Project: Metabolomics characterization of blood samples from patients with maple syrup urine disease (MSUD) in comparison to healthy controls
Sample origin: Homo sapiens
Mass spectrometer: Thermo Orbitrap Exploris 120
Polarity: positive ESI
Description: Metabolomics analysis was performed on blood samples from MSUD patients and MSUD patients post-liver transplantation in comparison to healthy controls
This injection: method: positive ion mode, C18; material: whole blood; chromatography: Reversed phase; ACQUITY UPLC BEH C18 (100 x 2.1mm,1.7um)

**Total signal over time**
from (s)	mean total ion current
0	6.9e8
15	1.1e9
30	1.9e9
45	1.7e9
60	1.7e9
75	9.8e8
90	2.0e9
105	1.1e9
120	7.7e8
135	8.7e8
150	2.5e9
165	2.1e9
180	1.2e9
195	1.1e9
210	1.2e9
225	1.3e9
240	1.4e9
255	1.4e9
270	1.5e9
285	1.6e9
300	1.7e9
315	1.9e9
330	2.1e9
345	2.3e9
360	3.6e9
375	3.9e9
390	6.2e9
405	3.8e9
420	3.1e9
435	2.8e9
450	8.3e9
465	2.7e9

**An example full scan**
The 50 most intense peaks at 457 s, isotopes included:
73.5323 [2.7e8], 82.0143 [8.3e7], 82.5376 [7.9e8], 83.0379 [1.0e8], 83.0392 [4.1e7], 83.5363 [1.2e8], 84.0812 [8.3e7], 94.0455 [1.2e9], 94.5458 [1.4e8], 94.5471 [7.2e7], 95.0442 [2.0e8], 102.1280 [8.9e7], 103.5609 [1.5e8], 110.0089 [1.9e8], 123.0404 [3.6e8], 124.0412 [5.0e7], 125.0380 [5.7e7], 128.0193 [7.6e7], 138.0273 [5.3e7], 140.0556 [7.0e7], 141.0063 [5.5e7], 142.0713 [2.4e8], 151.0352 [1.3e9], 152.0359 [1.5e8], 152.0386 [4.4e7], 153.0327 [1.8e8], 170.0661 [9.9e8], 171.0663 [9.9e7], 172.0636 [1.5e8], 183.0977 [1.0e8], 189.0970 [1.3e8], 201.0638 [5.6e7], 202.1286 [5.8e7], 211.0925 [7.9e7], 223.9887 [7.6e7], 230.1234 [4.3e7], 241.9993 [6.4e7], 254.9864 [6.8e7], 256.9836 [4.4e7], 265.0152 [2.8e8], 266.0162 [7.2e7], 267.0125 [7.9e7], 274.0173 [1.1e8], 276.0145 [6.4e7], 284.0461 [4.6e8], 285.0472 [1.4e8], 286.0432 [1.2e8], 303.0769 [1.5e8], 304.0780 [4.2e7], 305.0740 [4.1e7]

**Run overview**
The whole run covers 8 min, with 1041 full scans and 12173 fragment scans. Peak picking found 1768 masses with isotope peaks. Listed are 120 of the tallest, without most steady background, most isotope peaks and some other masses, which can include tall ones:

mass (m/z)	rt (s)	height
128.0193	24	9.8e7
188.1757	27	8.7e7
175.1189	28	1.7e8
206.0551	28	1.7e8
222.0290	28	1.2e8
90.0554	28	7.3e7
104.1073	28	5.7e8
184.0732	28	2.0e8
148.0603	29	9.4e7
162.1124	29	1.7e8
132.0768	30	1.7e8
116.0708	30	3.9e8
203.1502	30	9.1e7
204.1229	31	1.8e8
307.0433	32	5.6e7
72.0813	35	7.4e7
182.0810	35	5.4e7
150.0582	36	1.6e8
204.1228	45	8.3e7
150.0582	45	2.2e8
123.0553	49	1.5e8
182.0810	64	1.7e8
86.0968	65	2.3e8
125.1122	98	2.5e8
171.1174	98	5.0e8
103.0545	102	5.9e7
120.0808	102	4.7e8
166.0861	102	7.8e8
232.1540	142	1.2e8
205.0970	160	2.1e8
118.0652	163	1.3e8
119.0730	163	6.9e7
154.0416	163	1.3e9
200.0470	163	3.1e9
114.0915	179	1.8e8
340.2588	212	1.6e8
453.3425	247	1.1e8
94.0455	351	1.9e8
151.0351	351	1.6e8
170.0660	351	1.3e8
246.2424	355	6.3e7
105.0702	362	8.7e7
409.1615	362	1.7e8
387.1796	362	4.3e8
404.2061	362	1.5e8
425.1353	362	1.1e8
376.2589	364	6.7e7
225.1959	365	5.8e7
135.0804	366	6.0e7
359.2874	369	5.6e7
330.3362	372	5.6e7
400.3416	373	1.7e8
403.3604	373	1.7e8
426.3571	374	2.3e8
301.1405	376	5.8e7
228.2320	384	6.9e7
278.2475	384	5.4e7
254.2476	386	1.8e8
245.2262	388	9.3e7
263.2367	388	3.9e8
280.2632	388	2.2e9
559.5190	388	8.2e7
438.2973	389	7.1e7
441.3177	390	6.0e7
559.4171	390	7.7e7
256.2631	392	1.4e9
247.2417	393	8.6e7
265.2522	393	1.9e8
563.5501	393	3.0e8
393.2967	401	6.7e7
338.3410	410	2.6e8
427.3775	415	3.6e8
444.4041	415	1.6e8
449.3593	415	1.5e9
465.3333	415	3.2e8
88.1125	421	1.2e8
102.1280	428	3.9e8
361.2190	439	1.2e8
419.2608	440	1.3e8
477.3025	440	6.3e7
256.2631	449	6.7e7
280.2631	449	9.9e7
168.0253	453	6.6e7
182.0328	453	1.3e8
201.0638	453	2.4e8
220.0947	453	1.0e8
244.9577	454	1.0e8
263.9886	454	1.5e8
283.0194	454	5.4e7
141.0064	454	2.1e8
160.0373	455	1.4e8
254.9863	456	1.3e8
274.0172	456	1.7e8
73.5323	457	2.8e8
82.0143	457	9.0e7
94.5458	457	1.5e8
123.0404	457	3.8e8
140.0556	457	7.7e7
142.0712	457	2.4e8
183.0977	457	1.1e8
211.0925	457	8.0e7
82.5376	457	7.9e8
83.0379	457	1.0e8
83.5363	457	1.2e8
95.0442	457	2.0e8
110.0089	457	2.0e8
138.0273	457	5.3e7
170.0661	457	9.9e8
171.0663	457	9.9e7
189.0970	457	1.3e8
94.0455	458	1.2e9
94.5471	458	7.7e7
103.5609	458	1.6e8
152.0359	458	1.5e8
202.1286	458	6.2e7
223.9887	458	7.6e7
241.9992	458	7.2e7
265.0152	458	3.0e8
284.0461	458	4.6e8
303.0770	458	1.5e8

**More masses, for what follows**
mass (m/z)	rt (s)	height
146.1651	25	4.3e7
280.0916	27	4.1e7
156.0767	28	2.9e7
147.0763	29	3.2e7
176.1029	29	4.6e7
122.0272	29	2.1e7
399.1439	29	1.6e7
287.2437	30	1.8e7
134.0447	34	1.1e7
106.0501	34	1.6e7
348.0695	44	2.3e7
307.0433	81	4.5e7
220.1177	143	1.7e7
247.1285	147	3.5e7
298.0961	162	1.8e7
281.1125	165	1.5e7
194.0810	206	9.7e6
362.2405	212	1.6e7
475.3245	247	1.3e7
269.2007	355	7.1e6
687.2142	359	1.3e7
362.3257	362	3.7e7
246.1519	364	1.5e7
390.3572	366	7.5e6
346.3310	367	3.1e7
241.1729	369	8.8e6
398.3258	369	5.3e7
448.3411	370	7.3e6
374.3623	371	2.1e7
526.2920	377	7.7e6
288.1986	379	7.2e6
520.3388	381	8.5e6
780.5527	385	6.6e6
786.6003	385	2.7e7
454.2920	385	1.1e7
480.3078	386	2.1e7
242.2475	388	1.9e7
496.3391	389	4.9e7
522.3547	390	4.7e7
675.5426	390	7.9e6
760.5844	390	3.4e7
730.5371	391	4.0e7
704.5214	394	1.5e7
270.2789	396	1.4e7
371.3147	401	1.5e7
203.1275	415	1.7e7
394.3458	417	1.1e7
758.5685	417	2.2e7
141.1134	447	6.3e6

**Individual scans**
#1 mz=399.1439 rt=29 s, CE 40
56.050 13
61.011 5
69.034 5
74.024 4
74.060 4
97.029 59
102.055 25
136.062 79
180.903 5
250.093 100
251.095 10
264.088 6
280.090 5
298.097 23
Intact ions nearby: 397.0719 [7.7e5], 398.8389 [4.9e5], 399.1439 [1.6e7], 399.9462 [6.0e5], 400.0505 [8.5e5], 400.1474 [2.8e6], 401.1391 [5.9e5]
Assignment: Level 2: S-adenosyl-L-methionine | C15H23N6O5S | [M]+ | C[S+](CCC(N)C(=O)O)CC1OC(n2cnc3c(N)ncnc32)C(O)C1O. Class: Nucleosides, nucleotides, and analogues > 5-deoxyribonucleosides.
Peak formulas, by exact mass: 56.050 = C3H6N+; 61.011 = C2H5S+; 69.034 = C4H5O+; 74.024 = C2H4NO2+; 74.060 = C3H8NO+; 97.029 = C5H5O2+; 102.055 = C4H8NO2+; 250.093 = C10H12N5O3+; 264.088 = C14H10N5O+; 298.097 = C11H16N5O3S+

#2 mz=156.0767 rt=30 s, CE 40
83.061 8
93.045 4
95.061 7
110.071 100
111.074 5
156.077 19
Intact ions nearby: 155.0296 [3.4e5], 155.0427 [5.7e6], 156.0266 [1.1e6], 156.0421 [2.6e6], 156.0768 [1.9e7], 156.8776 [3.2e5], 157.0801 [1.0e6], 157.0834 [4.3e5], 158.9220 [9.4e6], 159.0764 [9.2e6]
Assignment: Level 2: histidine | C6H9N3O2 | [M+H]+ | NC(Cc1cnc[nH]1)C(=O)O.
Peak formulas, by exact mass: 83.061 = C4H7N2+ (C2H3NO2 lost); 93.045 = C5H5N2+ (CH5NO2 lost); 95.061 = C5H7N2+ (CH3NO2 lost); 110.071 = C5H8N3+ histidine immonium; 156.077 = precursor

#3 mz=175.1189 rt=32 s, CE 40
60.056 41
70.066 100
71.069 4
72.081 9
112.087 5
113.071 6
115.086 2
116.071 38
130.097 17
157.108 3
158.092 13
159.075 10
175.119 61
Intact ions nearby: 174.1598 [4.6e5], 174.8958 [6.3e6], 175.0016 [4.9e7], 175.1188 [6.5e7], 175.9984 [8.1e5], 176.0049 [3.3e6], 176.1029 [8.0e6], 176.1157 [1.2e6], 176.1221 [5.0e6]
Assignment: Putatively Arginine (C6H14N4O2, [M+H]+): N=C(N)NCCCC(N)C(=O)O. Class: Carboxylic acids and derivatives.
Peak formulas, by exact mass: 70.066 = C4H8N+; 72.081 = C4H10N+; 112.087 = C5H10N3+ (CH5NO2 lost); 113.071 = C5H9N2O+ (CH6N2O lost); 115.086 = C5H11N2O+ (CH4N2O lost); 116.071 = C5H10NO2+ (CH5N3 lost); 130.097 = C5H12N3O+ (CH3NO lost); 157.108 = C6H13N4O+ (H2O lost); 158.092 = C6H12N3O2+ (NH3 lost); 175.119 = precursor

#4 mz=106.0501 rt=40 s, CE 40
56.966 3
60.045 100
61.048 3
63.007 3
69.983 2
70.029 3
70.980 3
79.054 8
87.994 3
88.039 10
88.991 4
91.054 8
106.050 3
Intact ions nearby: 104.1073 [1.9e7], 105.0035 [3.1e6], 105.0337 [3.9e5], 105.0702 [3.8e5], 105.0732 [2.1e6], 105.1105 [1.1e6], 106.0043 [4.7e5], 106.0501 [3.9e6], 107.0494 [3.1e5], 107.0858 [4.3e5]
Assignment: [M+H]+ of C3H7NO3, probably SERINE, NC(CO)C(=O)O. Confidence 0.87. Likely class: Carboxylic acids and derivatives.
Peak formulas, by exact mass: 60.045 = C2H6NO+ (CH2O2 lost); 88.039 = C3H6NO2+ (H2O lost); 106.050 = precursor
Ranked candidates for C3H7NO3 [M+H]+: SERINE, NC(CO)C(=O)O, p=87%; other, p=13%

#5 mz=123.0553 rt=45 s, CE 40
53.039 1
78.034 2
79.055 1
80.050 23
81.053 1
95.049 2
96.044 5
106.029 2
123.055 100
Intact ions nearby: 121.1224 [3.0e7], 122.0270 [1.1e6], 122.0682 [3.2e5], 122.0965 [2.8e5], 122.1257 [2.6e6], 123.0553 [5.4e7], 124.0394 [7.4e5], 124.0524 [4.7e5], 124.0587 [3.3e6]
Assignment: Level 2: Nicotinamide | C6H6N2O | [M+H]+ | NC(=O)c1cccnc1.
Peak formulas, by exact mass: 53.039 = C4H5+ (C2H2N2O lost); 78.034 = C5H4N+ (CH3NO lost); 80.050 = C5H6N+ (HNCO lost); 96.044 = C5H6NO+ (HCN lost); 106.029 = C6H4NO+ (NH3 lost); 123.055 = precursor

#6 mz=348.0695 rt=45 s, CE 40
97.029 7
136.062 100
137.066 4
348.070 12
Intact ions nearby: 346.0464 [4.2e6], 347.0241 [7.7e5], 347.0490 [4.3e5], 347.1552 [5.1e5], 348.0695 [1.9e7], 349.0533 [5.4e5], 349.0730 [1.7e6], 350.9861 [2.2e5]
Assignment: [M+H]+ of C10H14N5O7P, probably adenosine 5'-monophosphate, Nc1ncnc2c1ncn2C1OC(COP(=O)(O)O)C(O)C1O. Confidence 0.79.
Peak formulas, by exact mass: 97.029 = C5H5O2+; 348.070 = precursor
Ranked candidates for C10H14N5O7P [M+H]+: adenosine 5'-monophosphate, Nc1ncnc2c1ncn2C1OC(COP(=O)(O)O)C(O)C1O, p=79%; 2'-Adenylic acid, Nc1ncnc2c1ncn2C1OC(CO)C(O)C1OP(=O)(O)O, p=5%; 3'-AMP, Nc1ncnc2c1ncn2C1OC(CO)C(OP(=O)(O)O)C1O, p=4%; 7-(5-O-phosphono-ribofuranosyl)-7H-purin-2-amine, N=c1nc2ncn(C3OC(COP(=O)(O)O)C(O)C3O)c2c[nH]1, p=3%; other, p=9%

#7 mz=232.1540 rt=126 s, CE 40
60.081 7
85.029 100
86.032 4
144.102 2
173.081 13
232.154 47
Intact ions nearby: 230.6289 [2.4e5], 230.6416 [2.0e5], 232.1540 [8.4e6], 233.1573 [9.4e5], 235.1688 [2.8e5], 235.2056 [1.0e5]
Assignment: CAR 4:0, C11H21NO4, [M+H]+ (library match).
Peak formulas, by exact mass: 60.081 = C3H10N+; 85.029 = C4H5O2+; 144.102 = C7H14NO2+ (C4H8O2 lost); 173.081 = C8H13O4+ (C3H9N lost); 232.154 = precursor

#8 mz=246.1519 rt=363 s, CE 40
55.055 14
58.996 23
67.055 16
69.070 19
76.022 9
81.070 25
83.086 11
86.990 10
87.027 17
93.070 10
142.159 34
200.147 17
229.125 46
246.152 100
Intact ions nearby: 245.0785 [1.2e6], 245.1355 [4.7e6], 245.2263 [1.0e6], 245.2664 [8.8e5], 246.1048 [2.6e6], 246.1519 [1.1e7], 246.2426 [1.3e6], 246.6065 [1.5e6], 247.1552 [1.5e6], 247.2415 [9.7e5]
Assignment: Tentatively 2-octyl-1,3-thiazolidine-4-carboxylic acid, CCCCCCCCC1NC(C(=O)O)CS1 (C12H23NO2S, [M+H]+). Confidence 0.68. Likely class: Carboxylic acids and derivatives.
Peak formulas, by exact mass: 55.055 = C4H7+; 58.996 = C2H3S+; 67.055 = C5H7+; 69.070 = C5H9+; 76.022 = C2H6NS+; 81.070 = C6H9+; 83.086 = C6H11+; 86.990 = C3H3OS+; 87.027 = C4H7S+; 93.070 = C7H9+; 142.159 = C9H20N+; 200.147 = C11H22NS+ (CH2O2 lost); 229.125 = C12H21O2S+ (NH3 lost); 246.152 = precursor
Ranked candidates for C12H23NO2S [M+H]+: 2-octyl-1,3-thiazolidine-4-carboxylic acid, CCCCCCCCC1NC(C(=O)O)CS1, p=68%; other, p=32%

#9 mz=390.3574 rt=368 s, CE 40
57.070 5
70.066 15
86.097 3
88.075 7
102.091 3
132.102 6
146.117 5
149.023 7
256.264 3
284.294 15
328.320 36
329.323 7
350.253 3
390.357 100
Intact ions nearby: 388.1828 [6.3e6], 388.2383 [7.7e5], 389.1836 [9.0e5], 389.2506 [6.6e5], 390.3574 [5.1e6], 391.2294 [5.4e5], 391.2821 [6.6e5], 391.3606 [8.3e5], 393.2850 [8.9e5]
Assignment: [M+H]+ of C22H47NO4; probably CCCCCCCCCCCCCCN(CCOCCO)CCOCCO or a near isomer. Confidence 0.74. Likely class: Organonitrogen compounds.
Peak formulas, by exact mass: 57.070 = C4H9+; 70.066 = C4H8N+; 86.097 = C5H12N+; 88.075 = C4H10NO+; 102.091 = C5H12NO+; 132.102 = C6H14NO2+; 146.117 = C7H16NO2+; 256.264 = C16H34NO+; 328.320 = C20H42NO2+ (C2H6O2 lost); 390.357 = precursor

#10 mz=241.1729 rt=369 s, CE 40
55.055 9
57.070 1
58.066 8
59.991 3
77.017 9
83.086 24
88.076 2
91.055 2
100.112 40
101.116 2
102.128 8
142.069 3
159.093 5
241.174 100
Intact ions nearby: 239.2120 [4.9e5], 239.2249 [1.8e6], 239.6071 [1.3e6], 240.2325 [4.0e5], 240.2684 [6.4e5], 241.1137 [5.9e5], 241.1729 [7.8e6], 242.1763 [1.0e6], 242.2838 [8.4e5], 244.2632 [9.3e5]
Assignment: [M+H]+ of C13H24N2S, probably N,N'-Dicyclohexylthiourea, S=C(NC1CCCCC1)NC1CCCCC1. Confidence 0.90. Likely class: Thioureas.
Peak formulas, by exact mass: 55.055 = C4H7+; 58.066 = C3H8N+; 59.991 = CH2NS+; 83.086 = C6H11+; 91.055 = C7H7+; 100.112 = C6H14N+; 102.128 = C6H16N+; 142.069 = C7H12NS+ (C6H13N lost); 241.174 = precursor
Ranked candidates for C13H24N2S [M+H]+: N,N'-Dicyclohexylthiourea, S=C(NC1CCCCC1)NC1CCCCC1, p=90%; other, p=10%

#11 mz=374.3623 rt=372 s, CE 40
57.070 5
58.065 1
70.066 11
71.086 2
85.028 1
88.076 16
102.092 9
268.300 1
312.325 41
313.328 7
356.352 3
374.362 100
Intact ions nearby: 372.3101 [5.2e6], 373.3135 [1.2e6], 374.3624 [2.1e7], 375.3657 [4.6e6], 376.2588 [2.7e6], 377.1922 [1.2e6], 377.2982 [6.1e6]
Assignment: [M+H]+ of C22H47NO3; a weak lead is 2-[hexadecyl-[2-(2-hydroxyethoxy)ethyl]amino]ethanol, CCCCCCCCCCCCCCCCN(CCO)CCOCCO or something close to it. Confidence 0.62.
Peak formulas, by exact mass: 57.070 = C4H9+; 70.066 = C4H8N+; 71.086 = C5H11+; 88.076 = C4H10NO+; 102.092 = C5H12NO+; 312.325 = C20H42NO+ (C2H6O2 lost); 356.352 = C22H46NO2+ (H2O lost); 374.362 = precursor

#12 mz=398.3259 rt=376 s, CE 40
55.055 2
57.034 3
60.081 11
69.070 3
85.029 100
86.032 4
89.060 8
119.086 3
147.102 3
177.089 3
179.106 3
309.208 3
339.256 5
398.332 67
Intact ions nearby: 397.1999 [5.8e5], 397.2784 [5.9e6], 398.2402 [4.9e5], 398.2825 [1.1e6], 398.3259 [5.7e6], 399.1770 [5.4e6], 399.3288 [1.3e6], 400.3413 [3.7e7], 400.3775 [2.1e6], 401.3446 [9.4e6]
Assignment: Level 3: C23H43NO4 | [M+H]+ | CAR 16:1 or isomer. Class: acylcarnitine.
Peak formulas, by exact mass: 85.029 = C4H5O2+; 398.332 = precursor

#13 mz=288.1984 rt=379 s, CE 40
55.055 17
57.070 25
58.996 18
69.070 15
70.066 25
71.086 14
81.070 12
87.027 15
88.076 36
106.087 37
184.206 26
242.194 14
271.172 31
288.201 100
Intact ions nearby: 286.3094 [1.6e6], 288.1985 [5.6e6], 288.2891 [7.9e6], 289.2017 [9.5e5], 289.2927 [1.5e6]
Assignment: [M+H]+ of C15H29NO2S; a weak lead is 2-undecyl-1,3-thiazolidine-4-carboxylic Acid, CCCCCCCCCCCC1NC(C(=O)O)CS1 or something close to it. Confidence 0.56. The spectrum may be mixed.
Peak formulas, by exact mass: 55.055 = C4H7+; 57.070 = C4H9+; 58.996 = C2H3S+; 69.070 = C5H9+; 70.066 = C4H8N+; 71.086 = C5H11+; 81.070 = C6H9+; 87.027 = C4H7S+; 88.076 = C4H10NO+; 106.087 = C4H12NO2+; 184.206 = C12H26N+; 242.194 = C14H28NS+ (CH2O2 lost); 288.201 = precursor

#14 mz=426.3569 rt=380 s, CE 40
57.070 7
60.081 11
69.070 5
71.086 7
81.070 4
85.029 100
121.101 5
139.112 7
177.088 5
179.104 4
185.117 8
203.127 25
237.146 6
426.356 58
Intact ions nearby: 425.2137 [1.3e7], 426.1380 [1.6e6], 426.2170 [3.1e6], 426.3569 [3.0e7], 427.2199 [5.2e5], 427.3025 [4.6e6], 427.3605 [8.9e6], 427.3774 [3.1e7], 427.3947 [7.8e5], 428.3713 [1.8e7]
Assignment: Lipid: CAR 18:1 (C25H47NO4, [M+H]+).
Peak formulas, by exact mass: 57.070 = C4H9+; 60.081 = C3H10N+; 69.070 = C5H9+; 71.086 = C5H11+; 81.070 = C6H9+; 85.029 = C4H5O2+; 121.101 = C9H13+; 139.112 = C9H15O+; 185.117 = C10H17O3+; 203.127 = C10H19O4+; 426.356 = precursor

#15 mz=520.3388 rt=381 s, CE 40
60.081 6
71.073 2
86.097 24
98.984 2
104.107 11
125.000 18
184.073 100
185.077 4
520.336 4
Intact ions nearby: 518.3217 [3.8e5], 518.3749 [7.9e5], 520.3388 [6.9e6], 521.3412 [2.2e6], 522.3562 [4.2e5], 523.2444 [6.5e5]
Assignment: lysophosphatidylcholine; LPC 18:2; C26H50NO7P; [M+H]+. Double-bond position and branching are not determined.
Peak formulas, by exact mass: 60.081 = C3H10N+; 86.097 = C5H12N+; 104.107 = C5H14NO+; 125.000 = C2H6O4P+; 184.073 = C5H15NO4P+; 520.336 = precursor

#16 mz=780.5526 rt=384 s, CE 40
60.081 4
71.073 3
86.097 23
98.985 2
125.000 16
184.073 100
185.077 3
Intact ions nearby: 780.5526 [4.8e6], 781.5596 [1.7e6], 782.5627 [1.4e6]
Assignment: [M+H]+ of PC 36:5, C44H78NO8P (rule-based lipid annotation).
Peak formulas, by exact mass: 60.081 = C3H10N+; 86.097 = C5H12N+; 125.000 = C2H6O4P+; 184.073 = C5H15NO4P+

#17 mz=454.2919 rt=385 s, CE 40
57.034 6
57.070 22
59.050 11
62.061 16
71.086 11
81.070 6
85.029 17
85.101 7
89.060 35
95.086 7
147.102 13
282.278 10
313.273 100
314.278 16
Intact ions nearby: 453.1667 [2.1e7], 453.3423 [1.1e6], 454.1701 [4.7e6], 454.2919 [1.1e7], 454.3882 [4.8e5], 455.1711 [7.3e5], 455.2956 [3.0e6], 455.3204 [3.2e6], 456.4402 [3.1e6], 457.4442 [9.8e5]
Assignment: Level 3: LPE 16:0 | C21H44NO7P | [M+H]+.
Peak formulas, by exact mass: 57.034 = C3H5O+; 57.070 = C4H9+; 59.050 = C3H7O+; 62.061 = C2H8NO+; 71.086 = C5H11+; 81.070 = C6H9+; 85.029 = C4H5O2+; 85.101 = C6H13+; 89.060 = C4H9O2+; 95.086 = C7H11+; 147.102 = C7H15O3+; 313.273 = C19H37O3+

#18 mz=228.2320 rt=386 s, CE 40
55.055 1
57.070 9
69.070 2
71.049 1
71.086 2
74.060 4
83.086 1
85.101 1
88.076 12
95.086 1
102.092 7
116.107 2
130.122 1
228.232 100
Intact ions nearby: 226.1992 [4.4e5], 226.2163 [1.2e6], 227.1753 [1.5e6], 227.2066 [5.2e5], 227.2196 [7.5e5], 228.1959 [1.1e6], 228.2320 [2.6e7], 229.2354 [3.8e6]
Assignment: [M+H]+ of C14H29NO: Tetradecanamide, CCCCCCCCCCCCCC(N)=O, or an isomer much like it. Confidence 0.93. Likely class: Fatty Acyls.
Peak formulas, by exact mass: 55.055 = C4H7+; 57.070 = C4H9+; 69.070 = C5H9+; 71.049 = C4H7O+; 71.086 = C5H11+; 74.060 = C3H8NO+; 83.086 = C6H11+; 85.101 = C6H13+; 88.076 = C4H10NO+; 95.086 = C7H11+; 102.092 = C5H12NO+; 116.107 = C6H14NO+; 130.122 = C7H16NO+ (C7H14 lost); 228.232 = precursor

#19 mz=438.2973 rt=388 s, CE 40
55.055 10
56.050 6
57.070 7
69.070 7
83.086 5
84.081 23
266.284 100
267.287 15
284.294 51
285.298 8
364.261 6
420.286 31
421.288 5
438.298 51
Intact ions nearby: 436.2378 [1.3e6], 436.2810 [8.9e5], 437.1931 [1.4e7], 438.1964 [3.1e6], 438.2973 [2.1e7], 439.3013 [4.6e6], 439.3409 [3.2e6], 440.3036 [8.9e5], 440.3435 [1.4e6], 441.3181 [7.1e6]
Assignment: Tentative: LPE O-16:1 (C21H44NO6P, [M+H]+).
Peak formulas, by exact mass: 83.086 = C6H11+; 84.081 = C5H10N+; 266.284 = C18H36N+; 284.294 = C18H38NO+; 364.261 = C18H39NO4P+ (C3H6O2 lost); 420.286 = C21H43NO5P+ (H2O lost); 438.298 = precursor

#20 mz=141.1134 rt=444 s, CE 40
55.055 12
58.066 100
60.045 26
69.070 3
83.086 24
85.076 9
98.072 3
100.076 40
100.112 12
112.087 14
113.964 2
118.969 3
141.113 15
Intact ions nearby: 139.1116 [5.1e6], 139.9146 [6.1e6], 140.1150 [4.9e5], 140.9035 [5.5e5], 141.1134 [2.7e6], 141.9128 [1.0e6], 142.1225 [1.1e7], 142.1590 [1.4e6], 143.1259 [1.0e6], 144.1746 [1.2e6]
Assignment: [M+H]+ of C6H12N4, probably Methenamine, C1N2CN3CN1CN(C2)C3. Confidence 0.86. Likely class: Diazinanes.
Peak formulas, by exact mass: 55.055 = C4H7+ (C2H6N4 lost); 58.066 = C3H8N+ (C3H5N3 lost); 85.076 = C4H9N2+ (C2H4N2 lost); 112.087 = C5H10N3+ (CH3N lost); 141.113 = precursor
Ranked candidates for C6H12N4 [M+H]+: Methenamine, C1N2CN3CN1CN(C2)C3, p=86%; other, p=14%

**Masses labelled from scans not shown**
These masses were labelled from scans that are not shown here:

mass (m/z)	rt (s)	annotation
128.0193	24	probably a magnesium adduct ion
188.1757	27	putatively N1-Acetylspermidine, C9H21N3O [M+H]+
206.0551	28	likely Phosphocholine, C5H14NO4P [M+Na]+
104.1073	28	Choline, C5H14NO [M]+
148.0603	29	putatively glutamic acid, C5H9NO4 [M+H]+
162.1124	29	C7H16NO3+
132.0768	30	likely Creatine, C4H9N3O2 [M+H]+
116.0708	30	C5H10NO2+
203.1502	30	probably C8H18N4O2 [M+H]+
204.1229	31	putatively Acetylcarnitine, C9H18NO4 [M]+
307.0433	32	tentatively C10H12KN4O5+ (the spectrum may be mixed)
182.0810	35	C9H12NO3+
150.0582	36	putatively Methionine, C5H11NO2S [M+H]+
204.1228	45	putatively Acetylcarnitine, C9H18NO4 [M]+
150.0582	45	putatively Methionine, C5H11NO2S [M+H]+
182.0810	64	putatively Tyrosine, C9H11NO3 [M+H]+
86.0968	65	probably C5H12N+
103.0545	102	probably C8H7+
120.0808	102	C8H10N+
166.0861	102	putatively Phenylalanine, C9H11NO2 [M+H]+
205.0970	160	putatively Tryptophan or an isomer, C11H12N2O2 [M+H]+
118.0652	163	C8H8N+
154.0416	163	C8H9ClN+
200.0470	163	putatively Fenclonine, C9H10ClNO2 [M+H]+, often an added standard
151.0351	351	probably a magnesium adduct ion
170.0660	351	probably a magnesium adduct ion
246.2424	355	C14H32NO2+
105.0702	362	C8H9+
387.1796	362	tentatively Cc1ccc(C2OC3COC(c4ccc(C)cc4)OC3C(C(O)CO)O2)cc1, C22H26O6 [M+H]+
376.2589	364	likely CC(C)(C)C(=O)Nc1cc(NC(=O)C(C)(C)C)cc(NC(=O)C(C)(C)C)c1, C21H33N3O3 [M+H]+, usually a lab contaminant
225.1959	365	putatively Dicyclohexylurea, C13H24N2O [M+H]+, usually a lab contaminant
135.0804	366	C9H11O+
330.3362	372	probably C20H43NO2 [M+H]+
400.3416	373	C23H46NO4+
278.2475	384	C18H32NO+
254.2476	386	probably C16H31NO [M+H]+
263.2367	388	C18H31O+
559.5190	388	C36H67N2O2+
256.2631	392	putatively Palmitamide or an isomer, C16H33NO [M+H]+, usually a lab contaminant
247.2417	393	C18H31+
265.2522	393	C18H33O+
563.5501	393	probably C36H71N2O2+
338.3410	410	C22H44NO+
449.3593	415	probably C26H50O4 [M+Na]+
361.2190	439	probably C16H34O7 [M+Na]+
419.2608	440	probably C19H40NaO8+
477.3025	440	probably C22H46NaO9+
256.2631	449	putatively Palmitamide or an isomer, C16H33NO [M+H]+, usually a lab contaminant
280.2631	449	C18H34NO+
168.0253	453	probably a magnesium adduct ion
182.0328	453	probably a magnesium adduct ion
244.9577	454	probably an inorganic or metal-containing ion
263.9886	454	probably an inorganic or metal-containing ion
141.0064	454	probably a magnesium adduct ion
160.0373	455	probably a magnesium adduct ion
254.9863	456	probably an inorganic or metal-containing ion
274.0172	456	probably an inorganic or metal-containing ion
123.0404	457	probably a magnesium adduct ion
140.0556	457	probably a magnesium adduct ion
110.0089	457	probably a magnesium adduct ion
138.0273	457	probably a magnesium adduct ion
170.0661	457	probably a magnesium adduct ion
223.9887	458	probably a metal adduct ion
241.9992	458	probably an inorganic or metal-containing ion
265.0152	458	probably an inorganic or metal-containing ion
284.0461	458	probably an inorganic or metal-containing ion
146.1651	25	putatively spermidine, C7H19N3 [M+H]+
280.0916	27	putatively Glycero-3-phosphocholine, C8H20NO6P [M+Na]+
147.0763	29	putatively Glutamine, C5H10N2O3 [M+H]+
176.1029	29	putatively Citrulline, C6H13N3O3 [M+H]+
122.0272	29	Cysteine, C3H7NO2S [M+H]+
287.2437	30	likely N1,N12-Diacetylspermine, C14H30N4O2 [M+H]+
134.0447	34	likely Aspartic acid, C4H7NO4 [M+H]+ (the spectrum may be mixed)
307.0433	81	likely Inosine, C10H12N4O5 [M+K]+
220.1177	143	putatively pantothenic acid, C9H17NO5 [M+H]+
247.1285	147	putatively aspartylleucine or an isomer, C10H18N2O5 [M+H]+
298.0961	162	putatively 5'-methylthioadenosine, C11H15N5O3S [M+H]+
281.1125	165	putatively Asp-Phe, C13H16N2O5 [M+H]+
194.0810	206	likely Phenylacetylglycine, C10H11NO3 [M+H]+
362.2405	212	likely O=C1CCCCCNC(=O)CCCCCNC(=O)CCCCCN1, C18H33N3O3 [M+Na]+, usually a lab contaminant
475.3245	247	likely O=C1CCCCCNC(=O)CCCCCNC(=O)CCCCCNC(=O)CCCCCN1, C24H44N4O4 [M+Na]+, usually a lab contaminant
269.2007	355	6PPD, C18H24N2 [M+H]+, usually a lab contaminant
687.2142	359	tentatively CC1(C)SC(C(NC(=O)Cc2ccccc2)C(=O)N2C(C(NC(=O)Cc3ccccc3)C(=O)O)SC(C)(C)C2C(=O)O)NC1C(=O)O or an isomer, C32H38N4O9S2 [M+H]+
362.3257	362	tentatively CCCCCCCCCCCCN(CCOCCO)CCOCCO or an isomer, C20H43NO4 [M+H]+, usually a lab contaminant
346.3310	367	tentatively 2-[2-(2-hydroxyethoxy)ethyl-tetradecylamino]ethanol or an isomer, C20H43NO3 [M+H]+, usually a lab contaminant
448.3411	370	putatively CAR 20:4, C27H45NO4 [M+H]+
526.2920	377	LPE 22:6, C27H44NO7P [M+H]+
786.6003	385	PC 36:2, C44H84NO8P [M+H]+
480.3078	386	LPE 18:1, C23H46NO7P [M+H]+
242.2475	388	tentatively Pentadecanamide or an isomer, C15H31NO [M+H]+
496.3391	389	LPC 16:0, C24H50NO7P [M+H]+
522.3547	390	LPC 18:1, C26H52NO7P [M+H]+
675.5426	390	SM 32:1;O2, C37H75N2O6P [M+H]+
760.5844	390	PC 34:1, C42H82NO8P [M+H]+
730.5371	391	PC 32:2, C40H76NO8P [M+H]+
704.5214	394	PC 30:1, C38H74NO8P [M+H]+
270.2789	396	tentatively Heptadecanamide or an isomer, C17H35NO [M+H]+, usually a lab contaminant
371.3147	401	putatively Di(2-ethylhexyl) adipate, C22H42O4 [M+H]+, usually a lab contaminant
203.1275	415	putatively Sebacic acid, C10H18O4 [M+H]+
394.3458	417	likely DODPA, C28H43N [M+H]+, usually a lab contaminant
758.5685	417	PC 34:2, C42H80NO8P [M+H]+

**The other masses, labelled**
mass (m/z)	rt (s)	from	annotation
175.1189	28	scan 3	putatively Arginine, C6H14N4O2 [M+H]+
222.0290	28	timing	probably [M+K]+ of the molecule that gives 206.0551 (likely Phosphocholine)
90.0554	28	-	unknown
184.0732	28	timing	probably [M+H]+ of the molecule that gives 206.0551 (likely Phosphocholine)
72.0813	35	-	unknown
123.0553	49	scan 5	putatively Nicotinamide, C6H6N2O [M+H]+
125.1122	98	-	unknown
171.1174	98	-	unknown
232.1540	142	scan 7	putatively CAR 4:0, C11H21NO4 [M+H]+
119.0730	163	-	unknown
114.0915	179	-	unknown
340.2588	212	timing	probably [M+H]+ of the molecule that gives 362.2405 (likely O=C1CCCCCNC(=O)CCCCCNC(=O)CCCCCN1), usually a lab contaminant
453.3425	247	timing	probably [M+H]+ of the molecule that gives 475.3245 (likely O=C1CCCCCNC(=O)CCCCCNC(=O)CCCCCNC(=O)CCCCCN1), usually a lab contaminant
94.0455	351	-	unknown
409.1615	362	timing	probably [M+Na]+ of the molecule that gives 387.1796 (C22H26O6)
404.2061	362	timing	probably [M+NH4]+ of the molecule that gives 387.1796 (C22H26O6)
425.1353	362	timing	probably [M+K]+ of the molecule that gives 387.1796 (C22H26O6)
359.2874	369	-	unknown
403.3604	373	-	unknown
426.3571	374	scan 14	CAR 18:1, C25H47NO4 [M+H]+
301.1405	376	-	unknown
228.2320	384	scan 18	Tetradecanamide or an isomer, C14H29NO [M+H]+, usually a lab contaminant
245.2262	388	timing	probably [M+H-H2O]+ of the molecule that gives 263.2367 (C18H30O)
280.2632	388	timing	probably [M+NH4]+ of the molecule that gives 263.2367 (C18H30O)
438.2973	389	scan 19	tentatively LPE O-16:1 or an isomer, C21H44NO6P [M+H]+
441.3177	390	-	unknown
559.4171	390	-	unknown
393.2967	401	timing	probably [M+Na]+ of the molecule that gives 371.3147 (putatively Di(2-ethylhexyl) adipate), usually a lab contaminant
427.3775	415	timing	probably [M+H]+ of the molecule that gives 449.3593 (C26H50O4)
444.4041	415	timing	probably [M+NH4]+ of the molecule that gives 449.3593 (C26H50O4)
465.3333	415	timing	probably [M+K]+ of the molecule that gives 449.3593 (C26H50O4)
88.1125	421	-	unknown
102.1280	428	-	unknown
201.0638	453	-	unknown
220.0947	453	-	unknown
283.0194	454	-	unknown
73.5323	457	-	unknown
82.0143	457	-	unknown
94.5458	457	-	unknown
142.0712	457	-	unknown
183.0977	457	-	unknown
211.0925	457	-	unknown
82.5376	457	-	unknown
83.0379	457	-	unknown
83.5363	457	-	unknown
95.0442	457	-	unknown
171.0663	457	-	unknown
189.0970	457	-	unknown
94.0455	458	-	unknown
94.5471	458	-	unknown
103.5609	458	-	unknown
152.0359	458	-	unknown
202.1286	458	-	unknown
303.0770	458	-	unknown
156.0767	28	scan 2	putatively histidine, C6H9N3O2 [M+H]+
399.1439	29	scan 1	putatively S-adenosyl-L-methionine, C15H23N6O5S [M]+
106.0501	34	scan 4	likely SERINE, C3H7NO3 [M+H]+
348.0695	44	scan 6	likely adenosine 5'-monophosphate, C10H14N5O7P [M+H]+
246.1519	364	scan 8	tentatively 2-octyl-1,3-thiazolidine-4-carboxylic acid, C12H23NO2S [M+H]+
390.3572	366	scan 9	likely CCCCCCCCCCCCCCN(CCOCCO)CCOCCO or an isomer, C22H47NO4 [M+H]+, usually a lab contaminant
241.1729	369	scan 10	likely N,N'-Dicyclohexylthiourea, C13H24N2S [M+H]+, usually a lab contaminant
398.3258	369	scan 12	tentatively CAR 16:1 or an isomer, C23H43NO4 [M+H]+
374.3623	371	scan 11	tentatively 2-[hexadecyl-[2-(2-hydroxyethoxy)ethyl]amino]ethanol or an isomer, C22H47NO3 [M+H]+, usually a lab contaminant
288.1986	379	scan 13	tentatively 2-undecyl-1,3-thiazolidine-4-carboxylic Acid or an isomer, C15H29NO2S [M+H]+ (the spectrum may be mixed)
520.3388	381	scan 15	LPC 18:2, C26H50NO7P [M+H]+
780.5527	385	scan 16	PC 36:5, C44H78NO8P [M+H]+
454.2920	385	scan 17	LPE 16:0, C21H44NO7P [M+H]+
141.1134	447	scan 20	likely Methenamine, C6H12N4 [M+H]+, usually a lab contaminant

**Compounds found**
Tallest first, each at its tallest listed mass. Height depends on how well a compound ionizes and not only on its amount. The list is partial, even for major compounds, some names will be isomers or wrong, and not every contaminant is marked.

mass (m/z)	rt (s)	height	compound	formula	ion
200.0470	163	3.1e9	putatively Fenclonine, often an added standard	C9H10ClNO2	[M+H]+
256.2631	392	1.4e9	putatively Palmitamide or an isomer, usually a lab contaminant	C16H33NO	[M+H]+
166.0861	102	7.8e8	putatively Phenylalanine	C9H11NO2	[M+H]+
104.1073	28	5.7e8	Choline	C5H14NO	[M]+
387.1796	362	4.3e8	tentatively Cc1ccc(C2OC3COC(c4ccc(C)cc4)OC3C(C(O)CO)O2)cc1	C22H26O6	[M+H]+
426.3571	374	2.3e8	CAR 18:1	C25H47NO4	[M+H]+
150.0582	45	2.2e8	putatively Methionine	C5H11NO2S	[M+H]+
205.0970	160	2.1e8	putatively Tryptophan or an isomer	C11H12N2O2	[M+H]+
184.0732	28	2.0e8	likely Phosphocholine	C5H14NO4P	probably [M+H]+
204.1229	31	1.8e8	putatively Acetylcarnitine	C9H18NO4	[M]+
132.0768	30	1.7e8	likely Creatine	C4H9N3O2	[M+H]+
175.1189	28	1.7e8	putatively Arginine	C6H14N4O2	[M+H]+
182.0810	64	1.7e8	putatively Tyrosine	C9H11NO3	[M+H]+
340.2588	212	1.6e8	likely O=C1CCCCCNC(=O)CCCCCNC(=O)CCCCCN1, usually a lab contaminant	C18H33N3O3	probably [M+H]+
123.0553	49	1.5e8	putatively Nicotinamide	C6H6N2O	[M+H]+
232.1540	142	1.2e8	putatively CAR 4:0	C11H21NO4	[M+H]+
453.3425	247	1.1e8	likely O=C1CCCCCNC(=O)CCCCCNC(=O)CCCCCNC(=O)CCCCCN1, usually a lab contaminant	C24H44N4O4	probably [M+H]+
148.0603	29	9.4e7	putatively glutamic acid	C5H9NO4	[M+H]+
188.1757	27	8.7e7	putatively N1-Acetylspermidine	C9H21N3O	[M+H]+
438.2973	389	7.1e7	tentatively LPE O-16:1 or an isomer	C21H44NO6P	[M+H]+
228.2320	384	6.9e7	Tetradecanamide or an isomer, usually a lab contaminant	C14H29NO	[M+H]+
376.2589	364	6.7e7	likely CC(C)(C)C(=O)Nc1cc(NC(=O)C(C)(C)C)cc(NC(=O)C(C)(C)C)c1, usually a lab contaminant	C21H33N3O3	[M+H]+
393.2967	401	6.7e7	putatively Di(2-ethylhexyl) adipate, usually a lab contaminant	C22H42O4	probably [M+Na]+
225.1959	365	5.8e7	putatively Dicyclohexylurea, usually a lab contaminant	C13H24N2O	[M+H]+
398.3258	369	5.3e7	tentatively CAR 16:1 or an isomer	C23H43NO4	[M+H]+
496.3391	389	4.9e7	LPC 16:0	C24H50NO7P	[M+H]+
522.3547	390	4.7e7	LPC 18:1	C26H52NO7P	[M+H]+
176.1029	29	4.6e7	putatively Citrulline	C6H13N3O3	[M+H]+
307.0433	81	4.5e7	likely Inosine	C10H12N4O5	[M+K]+
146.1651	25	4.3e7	putatively spermidine	C7H19N3	[M+H]+
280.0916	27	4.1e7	putatively Glycero-3-phosphocholine	C8H20NO6P	[M+Na]+
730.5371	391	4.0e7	PC 32:2	C40H76NO8P	[M+H]+
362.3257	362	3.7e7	tentatively CCCCCCCCCCCCN(CCOCCO)CCOCCO or an isomer, usually a lab contaminant	C20H43NO4	[M+H]+
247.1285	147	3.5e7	putatively aspartylleucine or an isomer	C10H18N2O5	[M+H]+
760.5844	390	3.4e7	PC 34:1	C42H82NO8P	[M+H]+
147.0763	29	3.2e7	putatively Glutamine	C5H10N2O3	[M+H]+
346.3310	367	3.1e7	tentatively 2-[2-(2-hydroxyethoxy)ethyl-tetradecylamino]ethanol or an isomer, usually a lab contaminant	C20H43NO3	[M+H]+
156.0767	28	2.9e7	putatively histidine	C6H9N3O2	[M+H]+
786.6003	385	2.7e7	PC 36:2	C44H84NO8P	[M+H]+
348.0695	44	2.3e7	likely adenosine 5'-monophosphate	C10H14N5O7P	[M+H]+
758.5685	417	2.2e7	PC 34:2	C42H80NO8P	[M+H]+
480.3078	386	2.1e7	LPE 18:1	C23H46NO7P	[M+H]+
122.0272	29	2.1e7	Cysteine	C3H7NO2S	[M+H]+
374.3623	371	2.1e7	tentatively 2-[hexadecyl-[2-(2-hydroxyethoxy)ethyl]amino]ethanol or an isomer, usually a lab contaminant	C22H47NO3	[M+H]+
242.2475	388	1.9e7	tentatively Pentadecanamide or an isomer	C15H31NO	[M+H]+
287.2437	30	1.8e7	likely N1,N12-Diacetylspermine	C14H30N4O2	[M+H]+
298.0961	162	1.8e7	putatively 5'-methylthioadenosine	C11H15N5O3S	[M+H]+
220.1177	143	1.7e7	putatively pantothenic acid	C9H17NO5	[M+H]+
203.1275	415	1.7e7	putatively Sebacic acid	C10H18O4	[M+H]+
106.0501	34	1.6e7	likely SERINE	C3H7NO3	[M+H]+
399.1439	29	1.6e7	putatively S-adenosyl-L-methionine	C15H23N6O5S	[M]+
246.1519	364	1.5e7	tentatively 2-octyl-1,3-thiazolidine-4-carboxylic acid	C12H23NO2S	[M+H]+
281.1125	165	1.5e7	putatively Asp-Phe	C13H16N2O5	[M+H]+
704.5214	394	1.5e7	PC 30:1	C38H74NO8P	[M+H]+
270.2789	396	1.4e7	tentatively Heptadecanamide or an isomer, usually a lab contaminant	C17H35NO	[M+H]+
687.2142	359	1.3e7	tentatively CC1(C)SC(C(NC(=O)Cc2ccccc2)C(=O)N2C(C(NC(=O)Cc3ccccc3)C(=O)O)SC(C)(C)C2C(=O)O)NC1C(=O)O or an isomer	C32H38N4O9S2	[M+H]+
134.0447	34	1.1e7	likely Aspartic acid (the spectrum may be mixed)	C4H7NO4	[M+H]+
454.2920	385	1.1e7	LPE 16:0	C21H44NO7P	[M+H]+
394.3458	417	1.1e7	likely DODPA, usually a lab contaminant	C28H43N	[M+H]+
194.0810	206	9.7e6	likely Phenylacetylglycine	C10H11NO3	[M+H]+
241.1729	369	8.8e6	likely N,N'-Dicyclohexylthiourea, usually a lab contaminant	C13H24N2S	[M+H]+
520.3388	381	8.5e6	LPC 18:2	C26H50NO7P	[M+H]+
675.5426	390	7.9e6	SM 32:1;O2	C37H75N2O6P	[M+H]+
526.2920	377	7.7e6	LPE 22:6	C27H44NO7P	[M+H]+
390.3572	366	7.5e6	likely CCCCCCCCCCCCCCN(CCOCCO)CCOCCO or an isomer, usually a lab contaminant	C22H47NO4	[M+H]+
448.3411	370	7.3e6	putatively CAR 20:4	C27H45NO4	[M+H]+
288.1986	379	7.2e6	tentatively 2-undecyl-1,3-thiazolidine-4-carboxylic Acid or an isomer (the spectrum may be mixed)	C15H29NO2S	[M+H]+
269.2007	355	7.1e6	6PPD, usually a lab contaminant	C18H24N2	[M+H]+
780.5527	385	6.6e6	PC 36:5	C44H78NO8P	[M+H]+
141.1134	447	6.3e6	likely Methenamine, usually a lab contaminant	C6H12N4	[M+H]+